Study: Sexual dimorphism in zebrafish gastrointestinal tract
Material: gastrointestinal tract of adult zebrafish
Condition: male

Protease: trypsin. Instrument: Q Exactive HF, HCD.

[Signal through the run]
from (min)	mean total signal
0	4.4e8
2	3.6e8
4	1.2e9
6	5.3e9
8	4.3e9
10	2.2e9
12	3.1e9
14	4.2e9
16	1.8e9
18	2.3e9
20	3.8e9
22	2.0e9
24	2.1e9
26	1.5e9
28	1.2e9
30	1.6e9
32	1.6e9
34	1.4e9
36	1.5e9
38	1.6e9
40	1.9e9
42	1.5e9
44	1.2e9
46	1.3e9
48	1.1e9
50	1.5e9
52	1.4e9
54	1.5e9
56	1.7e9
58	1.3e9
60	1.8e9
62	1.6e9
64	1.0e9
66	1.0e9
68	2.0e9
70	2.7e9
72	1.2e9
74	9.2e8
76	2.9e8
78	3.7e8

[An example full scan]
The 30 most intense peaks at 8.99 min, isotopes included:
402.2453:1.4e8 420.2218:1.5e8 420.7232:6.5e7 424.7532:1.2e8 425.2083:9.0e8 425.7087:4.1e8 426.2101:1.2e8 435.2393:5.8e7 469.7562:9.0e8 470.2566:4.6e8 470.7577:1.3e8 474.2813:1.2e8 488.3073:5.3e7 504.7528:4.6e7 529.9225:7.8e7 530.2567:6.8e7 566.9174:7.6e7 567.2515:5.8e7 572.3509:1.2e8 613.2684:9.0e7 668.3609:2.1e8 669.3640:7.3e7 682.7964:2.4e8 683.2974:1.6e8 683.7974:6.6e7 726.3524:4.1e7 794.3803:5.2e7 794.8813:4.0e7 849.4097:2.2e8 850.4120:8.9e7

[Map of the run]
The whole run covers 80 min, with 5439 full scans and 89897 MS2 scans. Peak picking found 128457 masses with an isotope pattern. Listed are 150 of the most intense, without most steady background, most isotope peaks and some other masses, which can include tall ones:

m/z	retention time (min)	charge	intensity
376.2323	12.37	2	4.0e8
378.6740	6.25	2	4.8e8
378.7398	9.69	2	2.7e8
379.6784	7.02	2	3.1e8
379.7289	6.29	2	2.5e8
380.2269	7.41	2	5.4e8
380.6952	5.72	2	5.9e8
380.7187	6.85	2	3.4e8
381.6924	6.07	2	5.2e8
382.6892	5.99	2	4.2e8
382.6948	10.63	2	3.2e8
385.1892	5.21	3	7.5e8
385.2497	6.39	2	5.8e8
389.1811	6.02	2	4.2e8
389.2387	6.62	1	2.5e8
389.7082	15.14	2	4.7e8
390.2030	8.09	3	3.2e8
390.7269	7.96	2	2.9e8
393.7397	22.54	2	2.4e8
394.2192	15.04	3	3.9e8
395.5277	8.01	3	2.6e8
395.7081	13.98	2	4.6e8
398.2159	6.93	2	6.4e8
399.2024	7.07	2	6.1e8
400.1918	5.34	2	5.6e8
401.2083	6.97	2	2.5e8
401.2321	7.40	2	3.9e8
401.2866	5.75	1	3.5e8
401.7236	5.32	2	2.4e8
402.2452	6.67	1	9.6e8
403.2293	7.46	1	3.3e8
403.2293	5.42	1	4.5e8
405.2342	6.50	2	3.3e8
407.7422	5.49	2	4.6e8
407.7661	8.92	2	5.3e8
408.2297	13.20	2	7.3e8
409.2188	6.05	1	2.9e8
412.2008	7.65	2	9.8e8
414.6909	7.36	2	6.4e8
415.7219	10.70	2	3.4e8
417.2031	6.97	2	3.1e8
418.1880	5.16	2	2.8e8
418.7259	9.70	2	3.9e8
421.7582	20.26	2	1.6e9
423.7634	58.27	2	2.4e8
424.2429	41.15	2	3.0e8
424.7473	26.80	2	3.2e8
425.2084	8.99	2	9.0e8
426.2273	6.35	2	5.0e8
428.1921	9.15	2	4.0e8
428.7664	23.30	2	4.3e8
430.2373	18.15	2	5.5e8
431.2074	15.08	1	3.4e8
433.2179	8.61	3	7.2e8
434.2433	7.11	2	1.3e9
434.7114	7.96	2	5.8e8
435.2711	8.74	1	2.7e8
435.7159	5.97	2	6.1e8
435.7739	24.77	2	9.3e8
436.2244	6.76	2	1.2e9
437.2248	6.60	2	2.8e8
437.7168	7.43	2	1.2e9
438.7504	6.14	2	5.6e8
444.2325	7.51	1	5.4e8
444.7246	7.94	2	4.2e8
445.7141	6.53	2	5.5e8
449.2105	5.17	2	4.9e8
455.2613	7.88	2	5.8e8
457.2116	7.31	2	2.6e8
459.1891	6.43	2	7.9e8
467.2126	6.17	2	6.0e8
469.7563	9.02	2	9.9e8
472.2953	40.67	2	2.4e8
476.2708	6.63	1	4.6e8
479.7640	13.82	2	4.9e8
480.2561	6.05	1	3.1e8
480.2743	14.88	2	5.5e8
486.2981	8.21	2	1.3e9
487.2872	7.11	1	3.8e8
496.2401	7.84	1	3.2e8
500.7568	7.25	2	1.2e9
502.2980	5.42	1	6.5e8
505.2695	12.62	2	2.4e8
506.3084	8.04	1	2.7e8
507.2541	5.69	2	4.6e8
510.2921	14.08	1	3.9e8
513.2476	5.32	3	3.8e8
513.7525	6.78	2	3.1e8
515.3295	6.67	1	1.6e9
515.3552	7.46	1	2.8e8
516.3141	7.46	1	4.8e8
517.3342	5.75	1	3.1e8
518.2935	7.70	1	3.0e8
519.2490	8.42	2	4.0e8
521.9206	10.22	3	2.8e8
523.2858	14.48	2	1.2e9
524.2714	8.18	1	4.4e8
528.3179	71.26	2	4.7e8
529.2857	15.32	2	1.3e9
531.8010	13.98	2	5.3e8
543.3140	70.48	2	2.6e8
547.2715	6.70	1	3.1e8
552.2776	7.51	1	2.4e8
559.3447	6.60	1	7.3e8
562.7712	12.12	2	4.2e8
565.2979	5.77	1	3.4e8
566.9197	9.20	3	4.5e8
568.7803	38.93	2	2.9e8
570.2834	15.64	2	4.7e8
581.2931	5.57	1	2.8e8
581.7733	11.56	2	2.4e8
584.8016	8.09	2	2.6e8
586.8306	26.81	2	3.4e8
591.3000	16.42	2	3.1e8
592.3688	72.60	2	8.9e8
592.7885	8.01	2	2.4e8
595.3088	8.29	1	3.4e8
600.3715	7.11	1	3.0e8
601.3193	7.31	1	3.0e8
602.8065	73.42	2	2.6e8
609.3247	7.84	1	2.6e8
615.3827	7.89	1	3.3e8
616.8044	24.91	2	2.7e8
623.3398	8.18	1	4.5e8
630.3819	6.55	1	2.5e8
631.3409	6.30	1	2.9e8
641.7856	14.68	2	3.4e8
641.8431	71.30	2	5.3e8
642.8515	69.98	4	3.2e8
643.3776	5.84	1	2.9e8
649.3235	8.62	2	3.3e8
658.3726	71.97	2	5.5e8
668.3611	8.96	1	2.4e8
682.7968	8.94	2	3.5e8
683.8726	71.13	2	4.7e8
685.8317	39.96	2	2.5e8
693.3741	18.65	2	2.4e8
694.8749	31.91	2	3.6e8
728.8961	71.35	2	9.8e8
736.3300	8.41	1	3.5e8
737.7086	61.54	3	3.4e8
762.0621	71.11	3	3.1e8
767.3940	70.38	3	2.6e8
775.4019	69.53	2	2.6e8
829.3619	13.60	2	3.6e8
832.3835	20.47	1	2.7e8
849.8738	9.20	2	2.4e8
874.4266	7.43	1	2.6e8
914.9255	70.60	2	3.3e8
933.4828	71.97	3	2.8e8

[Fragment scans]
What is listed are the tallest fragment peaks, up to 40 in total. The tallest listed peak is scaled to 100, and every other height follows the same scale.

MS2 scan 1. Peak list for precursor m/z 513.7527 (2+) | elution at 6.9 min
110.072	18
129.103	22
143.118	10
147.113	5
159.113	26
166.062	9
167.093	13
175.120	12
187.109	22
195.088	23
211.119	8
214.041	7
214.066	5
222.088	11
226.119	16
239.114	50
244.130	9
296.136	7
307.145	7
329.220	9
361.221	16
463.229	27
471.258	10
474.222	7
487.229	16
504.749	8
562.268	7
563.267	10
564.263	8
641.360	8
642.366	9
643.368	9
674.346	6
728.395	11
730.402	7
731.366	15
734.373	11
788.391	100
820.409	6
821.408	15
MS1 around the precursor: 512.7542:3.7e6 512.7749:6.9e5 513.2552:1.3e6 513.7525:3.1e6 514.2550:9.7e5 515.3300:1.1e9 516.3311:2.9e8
Sequence: THGGPTDSVR (near certain)
Protein: Superoxide dismutase [Cu-Zn] (sod1, O73872)
Fragment annotation:
- 788.391: y8
- 239.114: b2
- 463.229: y9^2
- 159.113: SV-CO internal
- 195.088: HG internal
- 187.109: SV internal
- 110.072: imm. H
- 361.221: y3
- 731.366: y7
- 167.093: HG-CO internal
- 175.120: y1
- 211.119: a2
- 504.749: p-H2O^2
- 296.136: b3
- 674.346: y6

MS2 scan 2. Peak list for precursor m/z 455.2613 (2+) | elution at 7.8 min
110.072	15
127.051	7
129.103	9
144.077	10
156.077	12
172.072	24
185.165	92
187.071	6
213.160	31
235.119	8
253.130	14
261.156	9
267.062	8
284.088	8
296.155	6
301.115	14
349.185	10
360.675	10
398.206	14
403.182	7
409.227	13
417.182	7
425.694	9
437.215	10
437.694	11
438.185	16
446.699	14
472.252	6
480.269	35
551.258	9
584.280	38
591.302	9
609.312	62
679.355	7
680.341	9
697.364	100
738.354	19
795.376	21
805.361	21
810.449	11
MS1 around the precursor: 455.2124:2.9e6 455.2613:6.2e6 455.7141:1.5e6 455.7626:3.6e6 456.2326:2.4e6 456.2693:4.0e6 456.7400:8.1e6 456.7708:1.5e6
Sequence: VILGEHNK (very likely)
Protein: chymotrypsin (ctrb.3, Q561U4)
Fragment annotation:
- 697.364: y6
- 185.165: a2
- 584.280: y5
- 213.160: b2
- 110.072: imm. H
- 810.449: y7
- 349.185: y6^2
- 437.215: LGEH internal
- 129.103: y1-H2O
- 680.341: y6-NH3
- 261.156: y2
- 679.355: y6-H2O
- 187.071: GE internal

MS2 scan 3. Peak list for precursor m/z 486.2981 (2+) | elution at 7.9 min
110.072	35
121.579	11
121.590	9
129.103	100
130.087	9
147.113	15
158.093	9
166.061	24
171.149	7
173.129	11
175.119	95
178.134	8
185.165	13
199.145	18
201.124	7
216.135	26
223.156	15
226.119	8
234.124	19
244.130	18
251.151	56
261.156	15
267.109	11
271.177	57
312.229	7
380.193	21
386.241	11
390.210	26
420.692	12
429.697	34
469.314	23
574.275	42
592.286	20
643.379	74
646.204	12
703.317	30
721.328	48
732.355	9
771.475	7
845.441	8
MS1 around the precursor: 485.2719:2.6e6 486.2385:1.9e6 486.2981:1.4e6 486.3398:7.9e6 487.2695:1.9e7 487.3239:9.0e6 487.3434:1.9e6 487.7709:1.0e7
Sequence: LSKPATLNK (near certain)
Protein: trypsin (prss59.1, F1R894)
Fragment annotation:
- 129.103: y1-H2O
- 643.379: y6
- 244.130: y2-NH3
- 147.113: y1
- 261.156: y2
- 386.241: y7^2
- 173.129: a2
- 130.087: y1-NH3
- 201.124: b2
- 771.475: y7

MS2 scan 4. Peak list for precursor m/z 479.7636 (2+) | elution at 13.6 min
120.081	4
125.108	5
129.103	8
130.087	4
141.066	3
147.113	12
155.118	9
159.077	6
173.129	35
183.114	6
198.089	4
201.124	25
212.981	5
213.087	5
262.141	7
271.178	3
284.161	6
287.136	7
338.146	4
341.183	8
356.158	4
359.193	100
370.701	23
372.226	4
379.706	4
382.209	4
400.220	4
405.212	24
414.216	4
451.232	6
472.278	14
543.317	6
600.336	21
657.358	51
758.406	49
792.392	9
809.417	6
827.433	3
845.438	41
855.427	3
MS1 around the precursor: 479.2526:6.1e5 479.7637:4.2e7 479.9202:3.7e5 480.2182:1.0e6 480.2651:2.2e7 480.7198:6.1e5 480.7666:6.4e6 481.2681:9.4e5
Sequence: LSTGGALPDK (near certain)
Protein: Ela3l protein (ela3l, Q504D4)
Fragment annotation:
- 359.193: b4
- 657.358: y7
- 758.406: y8
- 845.438: y9
- 173.129: a2
- 201.124: b2
- 370.701: y8-H2O^2
- 600.336: b7
- 472.278: y4
- 147.113: y1
- 129.103: y1-H2O
- 341.183: b4-H2O
- 262.141: y2
- 287.136: TGGA internal
- 183.114: b2-H2O
- 284.161: b3-H2O
- 159.077: TG internal
- 543.317: y5
- 213.087: PD internal
- 130.087: y1-NH3
- 379.706: y8^2
- 414.216: y9-H2O^2
- 827.433: y9-H2O
- 141.066: TG-H2O internal

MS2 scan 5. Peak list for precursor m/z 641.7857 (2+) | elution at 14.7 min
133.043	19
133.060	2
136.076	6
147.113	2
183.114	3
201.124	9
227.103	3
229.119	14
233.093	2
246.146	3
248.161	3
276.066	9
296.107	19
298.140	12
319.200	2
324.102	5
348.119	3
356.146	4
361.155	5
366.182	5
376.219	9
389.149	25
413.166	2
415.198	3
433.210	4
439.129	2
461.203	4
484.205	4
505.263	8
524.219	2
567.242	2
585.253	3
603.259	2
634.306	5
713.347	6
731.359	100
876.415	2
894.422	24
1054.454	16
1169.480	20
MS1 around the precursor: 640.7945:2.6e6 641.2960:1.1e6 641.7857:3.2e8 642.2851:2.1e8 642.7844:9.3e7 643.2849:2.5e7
Sequence: IDC(cam)YPEEGATK (near certain)
Protein: Sucrase-isomaltase, intestinal (si, A0AC58HWA7)
Fragment annotation:
- 731.359: y7
- 389.149: b3
- 894.422: y8
- 1169.480: y10
- 133.043: imm. C(cam)
- 296.107: C(cam)Y-CO internal
- 1054.454: y9
- 229.119: b2
- 376.219: y4
- 201.124: a2
- 276.066: DC(cam) internal
- 505.263: y5
- 136.076: imm. Y
- 713.347: y7-H2O
- 366.182: y7^2
- 361.155: a3
- 634.306: y6
- 324.102: C(cam)Y internal
- 484.205: PEEGA internal
- 356.146: PEE internal
- 585.253: PEEGAT internal
- 248.161: y2
- 227.103: PE internal
- 876.415: y8-H2O
- 413.166: PEEG internal
- 319.200: y3
- 439.129: DC(cam)Y internal
- 147.113: y1

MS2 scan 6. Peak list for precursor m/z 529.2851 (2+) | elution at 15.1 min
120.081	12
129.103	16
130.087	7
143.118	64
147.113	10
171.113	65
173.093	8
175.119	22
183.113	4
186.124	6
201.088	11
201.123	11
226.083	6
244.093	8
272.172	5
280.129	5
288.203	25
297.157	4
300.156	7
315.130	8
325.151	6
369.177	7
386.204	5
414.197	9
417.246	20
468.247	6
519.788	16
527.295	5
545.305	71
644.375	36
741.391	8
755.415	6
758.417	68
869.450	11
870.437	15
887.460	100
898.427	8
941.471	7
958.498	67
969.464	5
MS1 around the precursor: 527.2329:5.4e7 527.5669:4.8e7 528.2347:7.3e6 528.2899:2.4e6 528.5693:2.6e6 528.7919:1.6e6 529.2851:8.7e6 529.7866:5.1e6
Sequence: VAENVQELR (near certain)
Protein: Apolipoprotein A-Ib (apoa1b, A0A0R4IKF0)
Fragment annotation:
- 887.460: y7
- 545.305: y4
- 758.417: y6
- 958.498: y8
- 171.113: b2
- 143.118: a2
- 644.375: y5
- 288.203: y2
- 175.119: y1
- 417.246: y3
- 870.437: y7-NH3
- 869.450: y7-H2O
- 201.088: AE internal
- 414.197: b4
- 173.093: AE-CO internal
- 315.130: AEN internal
- 244.093: EN internal
- 741.391: y6-NH3
- 300.156: b3
- 941.471: y8-NH3
- 226.083: EN-H2O internal
- 527.295: y4-H2O
- 386.204: a4

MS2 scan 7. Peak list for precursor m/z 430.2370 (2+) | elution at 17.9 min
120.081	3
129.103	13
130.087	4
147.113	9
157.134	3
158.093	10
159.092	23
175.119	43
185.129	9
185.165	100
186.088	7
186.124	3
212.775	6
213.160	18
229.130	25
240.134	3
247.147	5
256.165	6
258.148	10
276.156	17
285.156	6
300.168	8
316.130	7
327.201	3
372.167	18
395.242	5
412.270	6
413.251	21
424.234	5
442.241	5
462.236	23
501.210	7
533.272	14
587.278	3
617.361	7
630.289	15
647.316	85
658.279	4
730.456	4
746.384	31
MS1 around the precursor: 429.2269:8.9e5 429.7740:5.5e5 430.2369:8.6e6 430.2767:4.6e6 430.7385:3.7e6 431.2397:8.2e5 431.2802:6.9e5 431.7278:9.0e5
Sequence: LVNAWEK (near certain)
Protein: Apolipoprotein A-II (apoa2, B3DFP9)
Fragment annotation:
- 185.165: a2
- 647.316: y5
- 746.384: y6
- 462.236: y3
- 159.092: imm. W
- 213.160: b2
- 372.167: NAW internal
- 276.156: y2
- 630.289: y5-NH3
- 533.272: y4
- 129.103: y1-H2O
- 158.093: NA-CO internal
- 258.148: y2-H2O
- 147.113: y1
- 501.210: NAWE internal
- 316.130: WE internal
- 186.088: NA internal
- 285.156: VNA internal
- 130.087: y1-NH3
- 327.201: b3

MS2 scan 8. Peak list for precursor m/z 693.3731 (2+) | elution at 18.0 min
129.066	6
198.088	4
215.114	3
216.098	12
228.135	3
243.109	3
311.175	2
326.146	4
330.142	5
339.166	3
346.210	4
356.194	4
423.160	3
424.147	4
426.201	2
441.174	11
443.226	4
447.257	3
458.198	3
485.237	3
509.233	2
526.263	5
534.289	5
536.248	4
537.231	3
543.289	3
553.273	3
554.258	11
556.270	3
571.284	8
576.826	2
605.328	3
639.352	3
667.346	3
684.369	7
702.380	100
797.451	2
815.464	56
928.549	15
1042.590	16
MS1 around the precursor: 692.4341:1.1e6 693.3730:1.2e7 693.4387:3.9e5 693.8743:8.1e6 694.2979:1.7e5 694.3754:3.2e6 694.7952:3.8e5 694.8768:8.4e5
Sequence: GASQNIIPASTGAAK (near certain)
Protein: Glyceraldehyde-3-phosphate dehydrogenase (gapdh, Q5XJ10)
Fragment annotation:
- 702.380: y8
- 815.464: y9
- 1042.590: y11
- 928.549: y10
- 216.098: b3
- 554.258: b6-NH3
- 441.174: b5-NH3
- 571.284: b6
- 684.369: b7
- 129.066: b2
- 330.142: SQN internal
- 534.289: y6
- 443.226: SQNI internal
- 198.088: b3-H2O
- 356.194: QNI internal
- 326.146: b4-H2O
- 346.210: y4
- 553.273: b6-H2O
- 447.257: y5
- 485.237: PASTGA internal
- 458.198: b5
- 667.346: b7-NH3
- 228.135: NI internal
- 215.114: QN-CO internal
- 605.328: y7
- 243.109: QN internal
- 543.289: a6
- 576.826: y12-H2O^2
- 797.451: y9-H2O

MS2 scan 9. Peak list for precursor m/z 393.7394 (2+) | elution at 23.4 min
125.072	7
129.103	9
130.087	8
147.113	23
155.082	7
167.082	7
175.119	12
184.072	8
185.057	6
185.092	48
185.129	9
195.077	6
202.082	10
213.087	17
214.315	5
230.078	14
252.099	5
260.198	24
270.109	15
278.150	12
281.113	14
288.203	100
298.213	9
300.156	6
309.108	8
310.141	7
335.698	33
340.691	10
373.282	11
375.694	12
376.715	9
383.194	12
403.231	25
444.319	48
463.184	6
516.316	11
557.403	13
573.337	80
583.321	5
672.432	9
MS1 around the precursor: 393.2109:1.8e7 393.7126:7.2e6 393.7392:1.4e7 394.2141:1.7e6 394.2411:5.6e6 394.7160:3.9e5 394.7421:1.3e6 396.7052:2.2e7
Sequence: NDIALIK (likely); else NDIALLK (long shot)
Mass alone cannot separate the I and L versions.
Protein: pancreatic elastase II (ela2l, Q7SZ51)
Fragment annotation, assuming the first:
- 444.319: y4
- 260.198: y2
- 147.113: y1
- 230.078: b2
- 557.403: y5
- 373.282: y3
- 202.082: a2
- 672.432: y6
- 129.103: y1-H2O
- 298.213: IAL internal
- 130.087: y1-NH3
- 300.156: DIA internal

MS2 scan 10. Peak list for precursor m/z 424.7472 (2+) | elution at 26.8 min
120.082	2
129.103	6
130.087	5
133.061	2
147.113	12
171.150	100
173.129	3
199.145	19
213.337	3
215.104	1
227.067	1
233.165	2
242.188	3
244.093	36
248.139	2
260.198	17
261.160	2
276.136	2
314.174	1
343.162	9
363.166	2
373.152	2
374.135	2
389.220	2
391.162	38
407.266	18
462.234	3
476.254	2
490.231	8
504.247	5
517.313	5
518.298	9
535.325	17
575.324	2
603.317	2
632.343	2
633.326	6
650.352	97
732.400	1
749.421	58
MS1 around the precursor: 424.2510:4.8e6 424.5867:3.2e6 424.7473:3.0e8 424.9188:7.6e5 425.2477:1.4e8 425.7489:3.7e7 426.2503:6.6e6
Sequence: VVDQFLK (near certain)
Protein: Alpha-1-antitrypsin precursor (serpina1, Q5SPJ4)
Fragment annotation:
- 171.150: a2
- 650.352: y5
- 749.421: y6
- 391.162: DQF internal
- 244.093: DQ internal
- 199.145: b2
- 407.266: y3
- 260.198: y2
- 535.325: y4
- 147.113: y1
- 518.298: y4-NH3
- 343.162: VDQ internal
- 490.231: VDQF internal
- 129.103: y1-H2O
- 633.326: y5-NH3
- 130.087: y1-NH3
- 504.247: DQFL internal
- 517.313: y4-H2O
- 242.188: y2-H2O
- 389.220: QFL internal
- 276.136: QF internal
- 120.082: imm. F
- 233.165: FL-CO internal
- 261.160: FL internal
- 632.343: y5-H2O
- 248.139: QF-CO internal
- 732.400: y6-NH3
- 215.104: VD internal
- 314.174: b3

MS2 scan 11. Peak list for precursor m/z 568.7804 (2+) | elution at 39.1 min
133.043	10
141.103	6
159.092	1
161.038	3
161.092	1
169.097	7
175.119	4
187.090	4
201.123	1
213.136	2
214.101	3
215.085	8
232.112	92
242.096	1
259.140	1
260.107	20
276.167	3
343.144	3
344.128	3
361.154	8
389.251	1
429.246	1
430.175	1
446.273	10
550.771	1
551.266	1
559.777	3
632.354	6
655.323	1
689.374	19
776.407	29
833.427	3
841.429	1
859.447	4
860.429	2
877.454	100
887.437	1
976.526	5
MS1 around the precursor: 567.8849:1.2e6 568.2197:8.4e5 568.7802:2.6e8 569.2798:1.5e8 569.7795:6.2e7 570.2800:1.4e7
Sequence: C(cam)VTSGWGLTR (near certain)
Protein: chymotrypsin (ctrb.1, Q7SX97)
Fragment annotation:
- 877.454: y8
- 232.112: a2
- 776.407: y7
- 260.107: b2
- 689.374: y6
- 446.273: y4
- 133.043: a1
- 361.154: b3
- 632.354: y5
- 976.526: y9
- 175.119: y1
- 859.447: y8-H2O
- 343.144: b3-H2O
- 276.167: y2
- 559.777: p-H2O^2
- 860.429: y8-NH3
- 201.123: VT internal
- 259.140: y2-NH3
- 389.251: y3
- 159.092: imm. W
- 430.175: b4-H2O
- 429.246: y4-NH3
- 242.096: b2-H2O

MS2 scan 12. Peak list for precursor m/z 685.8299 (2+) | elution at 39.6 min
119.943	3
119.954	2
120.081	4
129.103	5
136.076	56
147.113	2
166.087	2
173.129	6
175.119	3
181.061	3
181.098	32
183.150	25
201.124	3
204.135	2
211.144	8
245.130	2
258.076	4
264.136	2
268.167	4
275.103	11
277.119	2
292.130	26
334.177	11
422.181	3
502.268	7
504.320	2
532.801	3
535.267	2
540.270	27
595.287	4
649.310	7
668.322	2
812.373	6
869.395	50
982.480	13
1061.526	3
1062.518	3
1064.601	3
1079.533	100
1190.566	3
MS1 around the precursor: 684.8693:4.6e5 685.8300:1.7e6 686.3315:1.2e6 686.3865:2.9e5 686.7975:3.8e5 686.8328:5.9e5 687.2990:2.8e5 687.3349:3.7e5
Sequence: YQPIGYNLC(cam)SR (near certain)
Protein: Alpha-amylase (amy2a, Q6P5J0)
Fragment annotation:
- 1079.533: y9
- 136.076: imm. Y
- 869.395: y7
- 540.270: y9^2
- 292.130: b2
- 183.150: PI-CO internal
- 982.480: y8
- 334.177: IGY internal
- 275.103: b2-NH3
- 211.144: PI internal
- 502.268: b4
- 649.310: y5
- 812.373: y6
- 268.167: PIG internal
- 422.181: y3
- 175.119: y1
- 1061.526: y9-H2O
- 1190.566: y10-NH3
- 264.136: a2
- 535.267: y4

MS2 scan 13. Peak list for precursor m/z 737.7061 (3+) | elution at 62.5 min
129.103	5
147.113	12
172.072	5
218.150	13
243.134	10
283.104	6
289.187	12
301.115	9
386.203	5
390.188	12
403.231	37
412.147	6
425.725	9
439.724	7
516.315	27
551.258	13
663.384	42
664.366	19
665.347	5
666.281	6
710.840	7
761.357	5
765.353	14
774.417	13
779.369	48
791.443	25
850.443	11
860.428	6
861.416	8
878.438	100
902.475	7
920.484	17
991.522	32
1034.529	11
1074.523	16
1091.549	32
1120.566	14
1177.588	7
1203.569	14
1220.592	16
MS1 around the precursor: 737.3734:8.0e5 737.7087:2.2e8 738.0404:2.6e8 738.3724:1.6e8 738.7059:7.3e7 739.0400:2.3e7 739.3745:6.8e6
Sequence: LGEHNIDVLEGNEQFINAAK (near certain)
Protein: Trypsin (P00761, Sus scrofa), a common contaminant
Fragment annotation:
- 878.438: b8
- 779.369: b7
- 663.384: y6
- 403.231: y4
- 991.522: b9
- 1091.549: y10
- 516.315: y5
- 791.443: y7
- 920.484: y8
- 1220.592: y11
- 1074.523: y10-NH3
- 1120.566: b10
- 1203.569: y11-NH3
- 551.258: b5
- 218.150: y2
- 774.417: y7-NH3
- 289.187: y3
- 390.188: b7^2
- 147.113: y1
- 850.443: a8
- 1034.529: y9
- 243.134: LE internal
- 301.115: EGN internal
- 861.416: b8-NH3
- 1177.588: b11
- 710.840: b13^2
- 439.724: b8^2
- 902.475: y8-H2O
- 283.104: EGN-H2O internal
- 860.428: b8-H2O
- 172.072: GN internal
- 761.357: b7-H2O
- 129.103: y1-H2O
- 386.203: y4-NH3

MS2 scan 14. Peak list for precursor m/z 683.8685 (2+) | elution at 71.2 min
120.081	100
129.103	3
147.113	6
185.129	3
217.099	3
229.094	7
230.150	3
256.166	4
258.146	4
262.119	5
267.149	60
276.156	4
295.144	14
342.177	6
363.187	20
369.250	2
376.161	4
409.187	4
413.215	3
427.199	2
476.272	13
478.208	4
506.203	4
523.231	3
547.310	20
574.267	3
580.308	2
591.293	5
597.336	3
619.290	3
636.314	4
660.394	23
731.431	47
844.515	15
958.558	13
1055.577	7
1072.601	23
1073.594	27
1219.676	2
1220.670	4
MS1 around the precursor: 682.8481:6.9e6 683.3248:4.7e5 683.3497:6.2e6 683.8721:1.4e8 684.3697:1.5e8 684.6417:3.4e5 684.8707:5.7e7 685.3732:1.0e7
Sequence: FFNNLALALSEK (very likely)
Protein: Hemoglobin subunit alpha (hbaa1, Q90487) (or a close relative)
Fragment annotation:
- 120.081: imm. F
- 267.149: a2
- 731.431: y7
- 1073.594: y10 isotope
- 1072.601: y10
- 660.394: y6
- 547.310: y5
- 363.187: y3
- 844.515: y8
- 295.144: b2
- 958.558: y9
- 476.272: y4
- 229.094: NN internal
- 1055.577: y10-NH3
- 147.113: y1
- 342.177: NNL internal
- 262.119: FN internal
- 409.187: b3
- 506.203: b4-NH3
- 636.314: b5
- 256.166: ALA internal
- 376.161: FNN internal
- 276.156: y2
- 258.146: y2-H2O
- 185.129: LA internal
- 523.231: b4
- 129.103: y1-H2O
- 413.215: NNLA internal
- 619.290: b5-NH3
- 369.250: LALA internal
- 1219.676: y11

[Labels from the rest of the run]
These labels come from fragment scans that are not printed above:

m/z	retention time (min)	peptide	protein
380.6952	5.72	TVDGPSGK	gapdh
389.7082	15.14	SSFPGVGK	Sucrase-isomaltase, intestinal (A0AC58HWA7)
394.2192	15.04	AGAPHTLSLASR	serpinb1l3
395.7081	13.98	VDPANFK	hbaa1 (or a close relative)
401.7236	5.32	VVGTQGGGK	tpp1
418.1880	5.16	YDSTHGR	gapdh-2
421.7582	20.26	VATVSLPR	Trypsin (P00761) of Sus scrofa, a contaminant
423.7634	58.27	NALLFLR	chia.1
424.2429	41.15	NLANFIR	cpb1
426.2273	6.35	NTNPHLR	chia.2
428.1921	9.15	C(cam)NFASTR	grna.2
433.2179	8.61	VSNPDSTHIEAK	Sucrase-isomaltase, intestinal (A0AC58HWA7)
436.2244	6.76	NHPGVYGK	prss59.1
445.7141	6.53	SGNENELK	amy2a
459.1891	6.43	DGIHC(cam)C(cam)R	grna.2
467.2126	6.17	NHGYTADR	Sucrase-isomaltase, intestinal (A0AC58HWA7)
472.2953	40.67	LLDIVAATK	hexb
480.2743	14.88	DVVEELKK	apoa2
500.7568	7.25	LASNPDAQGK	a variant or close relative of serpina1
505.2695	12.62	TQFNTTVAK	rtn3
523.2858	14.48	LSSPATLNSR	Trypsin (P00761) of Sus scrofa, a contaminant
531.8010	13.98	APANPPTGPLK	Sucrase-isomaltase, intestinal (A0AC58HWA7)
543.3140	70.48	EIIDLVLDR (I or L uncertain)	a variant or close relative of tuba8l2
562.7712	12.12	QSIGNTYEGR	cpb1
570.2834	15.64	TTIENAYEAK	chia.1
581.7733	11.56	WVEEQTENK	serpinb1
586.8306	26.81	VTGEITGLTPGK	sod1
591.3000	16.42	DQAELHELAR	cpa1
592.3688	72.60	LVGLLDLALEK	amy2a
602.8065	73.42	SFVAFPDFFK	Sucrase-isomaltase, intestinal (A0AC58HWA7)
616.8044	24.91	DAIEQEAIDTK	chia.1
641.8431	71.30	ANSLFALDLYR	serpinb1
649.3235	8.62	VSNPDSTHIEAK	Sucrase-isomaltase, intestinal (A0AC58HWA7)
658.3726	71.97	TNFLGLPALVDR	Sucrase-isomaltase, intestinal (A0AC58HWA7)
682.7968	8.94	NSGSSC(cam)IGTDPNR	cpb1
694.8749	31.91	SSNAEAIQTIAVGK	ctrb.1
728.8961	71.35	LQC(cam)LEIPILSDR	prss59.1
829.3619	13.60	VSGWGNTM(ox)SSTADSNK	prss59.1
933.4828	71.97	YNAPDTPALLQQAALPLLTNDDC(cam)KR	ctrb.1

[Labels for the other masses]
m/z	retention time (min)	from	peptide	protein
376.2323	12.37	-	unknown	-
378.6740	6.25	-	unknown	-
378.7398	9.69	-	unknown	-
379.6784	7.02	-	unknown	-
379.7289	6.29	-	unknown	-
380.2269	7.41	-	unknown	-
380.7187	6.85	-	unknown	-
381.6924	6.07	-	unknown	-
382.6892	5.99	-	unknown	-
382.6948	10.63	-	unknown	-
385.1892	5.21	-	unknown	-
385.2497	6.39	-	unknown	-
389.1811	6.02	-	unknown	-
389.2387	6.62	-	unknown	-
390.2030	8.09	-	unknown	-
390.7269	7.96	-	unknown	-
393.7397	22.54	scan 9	NDIALIK (I or L uncertain)	ela2l
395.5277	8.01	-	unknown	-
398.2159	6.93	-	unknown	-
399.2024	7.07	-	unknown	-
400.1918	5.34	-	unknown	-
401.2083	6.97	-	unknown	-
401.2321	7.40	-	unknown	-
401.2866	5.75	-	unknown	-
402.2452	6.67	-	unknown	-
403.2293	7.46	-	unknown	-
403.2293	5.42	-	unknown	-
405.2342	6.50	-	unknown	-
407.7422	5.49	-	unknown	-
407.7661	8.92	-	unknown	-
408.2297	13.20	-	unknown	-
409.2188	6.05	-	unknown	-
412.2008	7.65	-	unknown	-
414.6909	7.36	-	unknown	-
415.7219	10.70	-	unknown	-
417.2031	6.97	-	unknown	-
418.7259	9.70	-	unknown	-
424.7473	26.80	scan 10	VVDQFLK	serpina1
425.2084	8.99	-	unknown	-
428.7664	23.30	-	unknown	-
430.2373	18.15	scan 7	LVNAWEK	apoa2
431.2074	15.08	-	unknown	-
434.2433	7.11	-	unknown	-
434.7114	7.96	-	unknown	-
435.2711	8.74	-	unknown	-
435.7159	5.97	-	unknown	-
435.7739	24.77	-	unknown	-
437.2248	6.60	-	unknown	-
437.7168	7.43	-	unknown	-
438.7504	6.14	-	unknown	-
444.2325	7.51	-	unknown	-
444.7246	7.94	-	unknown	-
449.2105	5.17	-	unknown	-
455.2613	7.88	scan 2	VILGEHNK	ctrb.3
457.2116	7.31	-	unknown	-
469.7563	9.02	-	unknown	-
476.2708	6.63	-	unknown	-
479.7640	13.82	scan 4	LSTGGALPDK	ela3l
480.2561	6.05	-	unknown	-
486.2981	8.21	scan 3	LSKPATLNK	prss59.1
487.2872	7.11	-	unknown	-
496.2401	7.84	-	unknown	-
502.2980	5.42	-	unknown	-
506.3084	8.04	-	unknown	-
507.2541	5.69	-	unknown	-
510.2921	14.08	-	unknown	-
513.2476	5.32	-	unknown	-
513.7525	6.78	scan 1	THGGPTDSVR	sod1
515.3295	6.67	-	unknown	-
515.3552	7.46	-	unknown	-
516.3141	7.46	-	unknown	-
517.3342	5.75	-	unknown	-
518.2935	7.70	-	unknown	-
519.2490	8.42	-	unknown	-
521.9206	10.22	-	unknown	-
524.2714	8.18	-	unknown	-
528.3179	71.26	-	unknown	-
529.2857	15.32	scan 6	VAENVQELR	apoa1b
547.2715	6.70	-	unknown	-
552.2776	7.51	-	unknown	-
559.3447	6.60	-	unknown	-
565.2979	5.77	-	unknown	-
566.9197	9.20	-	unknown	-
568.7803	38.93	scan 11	C(cam)VTSGWGLTR	ctrb.1
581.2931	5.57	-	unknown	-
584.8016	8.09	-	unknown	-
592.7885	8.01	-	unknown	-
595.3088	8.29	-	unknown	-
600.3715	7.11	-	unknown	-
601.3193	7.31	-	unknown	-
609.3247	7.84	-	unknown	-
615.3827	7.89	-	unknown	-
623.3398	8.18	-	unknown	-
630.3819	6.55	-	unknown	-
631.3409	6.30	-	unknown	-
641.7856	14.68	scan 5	IDC(cam)YPEEGATK	Sucrase-isomaltase, intestinal (A0AC58HWA7)
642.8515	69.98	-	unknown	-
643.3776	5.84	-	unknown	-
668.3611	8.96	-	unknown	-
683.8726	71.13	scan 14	FFNNLALALSEK	hbaa1 (or a close relative)
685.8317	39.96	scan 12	YQPIGYNLC(cam)SR	amy2a
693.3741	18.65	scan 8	GASQNIIPASTGAAK	gapdh
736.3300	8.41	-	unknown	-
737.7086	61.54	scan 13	LGEHNIDVLEGNEQFINAAK	Trypsin (P00761) of Sus scrofa, a contaminant
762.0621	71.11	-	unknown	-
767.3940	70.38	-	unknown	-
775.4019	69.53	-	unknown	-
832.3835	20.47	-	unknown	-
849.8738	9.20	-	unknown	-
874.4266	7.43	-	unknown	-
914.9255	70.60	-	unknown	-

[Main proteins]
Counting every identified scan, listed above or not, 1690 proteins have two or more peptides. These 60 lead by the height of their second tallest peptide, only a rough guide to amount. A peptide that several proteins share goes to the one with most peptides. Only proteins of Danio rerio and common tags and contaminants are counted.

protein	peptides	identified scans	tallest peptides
trypsin (prss59.1, F1R894)	49	283	1.3e9 1.2e9 9.8e8
Trypsin (P00761, Sus scrofa), a common contaminant	22	136	1.6e9 1.2e9 3.4e8
Sucrase-isomaltase, intestinal (si, A0AC58HWA7)	157	704	7.2e8 6.0e8 5.5e8
Alpha-amylase (amy2a, Q6P5J0)	57	348	8.9e8 5.5e8 2.5e8
Apolipoprotein A-II (apoa2, B3DFP9)	18	46	5.5e8 5.5e8 1.9e8
Hemoglobin subunit alpha (hbaa1, Q90487)	18	39	4.7e8 4.6e8 2.9e7
Granulin 2 isoform X1 (grna.2, A0AC58HXJ3)	4	6	7.9e8 4.0e8 4.0e6
Leukocyte elastase inhibitor isoform X1 (serpinb1, A0AC58I2K6)	43	232	5.3e8 3.7e8 2.4e8
Carboxypeptidase B (cpb1, F1QJN9)	54	177	4.2e8 3.5e8 3.0e8
Alpha-1-antitrypsin precursor (serpina1, Q5SPJ4)	34	91	1.2e9 3.2e8 1.9e8
Superoxide dismutase [Cu-Zn] (sod1, O73872)	14	115	3.4e8 3.1e8 1.2e8
chymotrypsin (ctrb.1, Q7SX97)	51	206	3.6e8 2.9e8 2.8e8
chitinase (chia.1, Q7ZVF1)	44	204	4.7e8 2.8e8 2.7e8
pancreatic elastase II (ela2l, Q7SZ51)	31	211	1.4e9 2.4e8 2.3e8
Glyceraldehyde-3-phosphate dehydrogenase (gapdh, Q5XJ10)	46	150	5.9e8 2.4e8 1.9e8
Beta-hexosaminidase (hexb, A2BHD8)	57	164	2.4e8 2.2e8 1.7e8
Serpin B6 (serpinb1l3, Q7T309)	35	98	3.9e8 2.2e8 1.5e8
Apolipoprotein A-Ib (apoa1b, A0A0R4IKF0)	36	162	1.3e9 2.1e8 2.1e8
Carboxypeptidase A1 (cpa1, Q4VBJ2)	41	114	3.1e8 1.8e8 8.0e7
Ela3l protein (ela3l, Q504D4)	27	217	4.9e8 1.6e8 8.1e7
Chitinase, acidic.3 isoform X1 (chia.3, A0AC58GPZ0)	28	108	2.2e8 1.6e8 1.1e8
chymotrypsin (ctrb.3, Q561U4)	21	51	5.8e8 1.6e8 8.0e7
Regucalcin (rgn, Q6TLF6)	25	100	1.5e8 1.5e8 1.5e8
N-acetyltaurine hydrolase (pter, Q0P3Z2)	19	42	1.7e8 1.4e8 9.4e7
Cathepsin L.1 isoform X1 (ctsl.1, A0A8M2B577)	17	38	1.7e8 1.4e8 1.3e8
Annexin A4 isoform X1 (anxa4, A0AC58GJ28)	33	64	1.9e8 1.3e8 9.2e7
Glyceraldehyde-3-phosphate dehydrogenase 2 (gapdh-2, Q5MJ86)	21	58	2.8e8 1.2e8 9.2e7
Histone H4 (LOC141381029, A0AC58IZ17)	11	50	2.0e8 1.1e8 5.4e7
chitinase (chia.2, Q6P006)	13	44	5.0e8 1.1e8 8.7e7
Glutathione S-transferase (gstp1.2, Q9DDU5)	24	48	1.5e8 1.0e8 7.4e7
F-box only protein 50 (nccrp1, Q568V3)	13	36	1.5e8 1.0e8 4.4e7
Histone cluster 1 H2A family member 4 (hist1h2a4, A0AC58IZF0)	22	39	1.6e8 9.3e7 2.7e7
Uncharacterized protein LOC767682 (sb:cb283, Q08CQ0)	35	64	1.6e8 9.1e7 6.6e7
Lysosomal alpha-glucosidase isoform X1 (gaa2, A0A8M3AXU8)	44	104	9.6e7 8.8e7 7.9e7
thioredoxin-disulfide reductase (NADPH) (txnrd3, A0A8M1PCD1)	41	96	1.5e8 8.4e7 7.7e7
Calreticulin (calr3a, Q6PE26)	31	47	9.5e7 8.0e7 2.8e7
Keratin, type II cytoskeletal 1 (KRT1, P04264, Homo sapiens), a common contaminant	31	58	1.4e8 7.9e7 7.8e7
Keratin, type I cytoskeletal 10 (KRT10, P13645, Homo sapiens), a common contaminant	35	60	8.2e7 7.5e7 3.4e7
Metalloendopeptidase (c6ast3, A0AB32TRG5)	20	52	8.5e7 7.4e7 6.9e7
Alpha-amylase (amy2al2, Q6DHR7)	28	71	8.9e7 7.3e7 4.2e7
Hemoglobin subunit beta-1 (ba1, Q90486)	18	72	1.1e8 7.2e7 6.3e7
Lysosome-associated membrane glycoprotein 1 (cd68, A0ACD6B5I3)	8	20	1.5e8 6.8e7 1.6e7
pancreatic elastase II (ela2, F1Q5I4)	13	34	7.6e7 6.6e7 2.8e7
Sodium/potassium-transporting ATPase subunit alpha (atp1a1a.1, Q9DGL6)	28	54	7.0e7 6.4e7 4.2e7
Tubulin alpha chain (tuba8l2, Q6PC95)	36	48	2.6e8 6.3e7 2.3e7
Cathepsin S, ortholog 2, tandem duplicate 2 isoform X1 (ctss2.2, A0A8M3ATF0)	15	21	1.1e8 6.1e7 2.9e7
Serpin B6 (serpinb14, E7EXC4)	37	80	1.0e8 5.9e7 5.2e7
Cubilin (cubn, A0A8M9PME6)	61	107	6.0e7 5.8e7 4.4e7
chitinase (chia.6, F1QJL0)	20	39	6.8e7 5.8e7 2.1e7
pancreatic elastase (cela1.3, Q6DGW4)	8	26	6.9e7 5.8e7 2.1e7
Creatine kinase, brain a isoform X2 (ckba, A0AC58H1L3)	15	18	5.8e7 5.5e7 3.1e7
ADP/ATP translocase (slc25a5, Q8JHI0)	18	26	8.8e7 5.4e7 3.4e7
Cytosolic non-specific dipeptidase isoform X1 (cndp2, A0AC58HXJ6)	18	33	5.6e7 5.1e7 4.0e7
N-acetylglucosamine-6-sulfatase (gnsb, A0A0R4IMG2)	17	33	6.2e7 5.0e7 3.4e7
Collagen alpha-1(IV) chain (col4a1, A0A8N7UT91)	11	21	1.2e8 5.0e7 1.1e7
Actin, cytoplasmic 1 (actba, Q7ZVI7) (or a close relative)	18	35	5.8e7 4.9e7 3.3e7
Integrin beta (itgb1b, Q3YAA0)	19	30	7.1e7 4.8e7 4.3e7
Carboxypeptidase (ctsa, Q6PHJ3)	15	29	5.4e7 4.8e7 4.0e7
alkaline phosphatase (alpi.2, Q4QRJ9)	24	55	1.1e8 4.7e7 4.6e7
Alpha-galactosidase (naga, A0A0R4IJL2)	18	57	6.4e7 4.6e7 3.6e7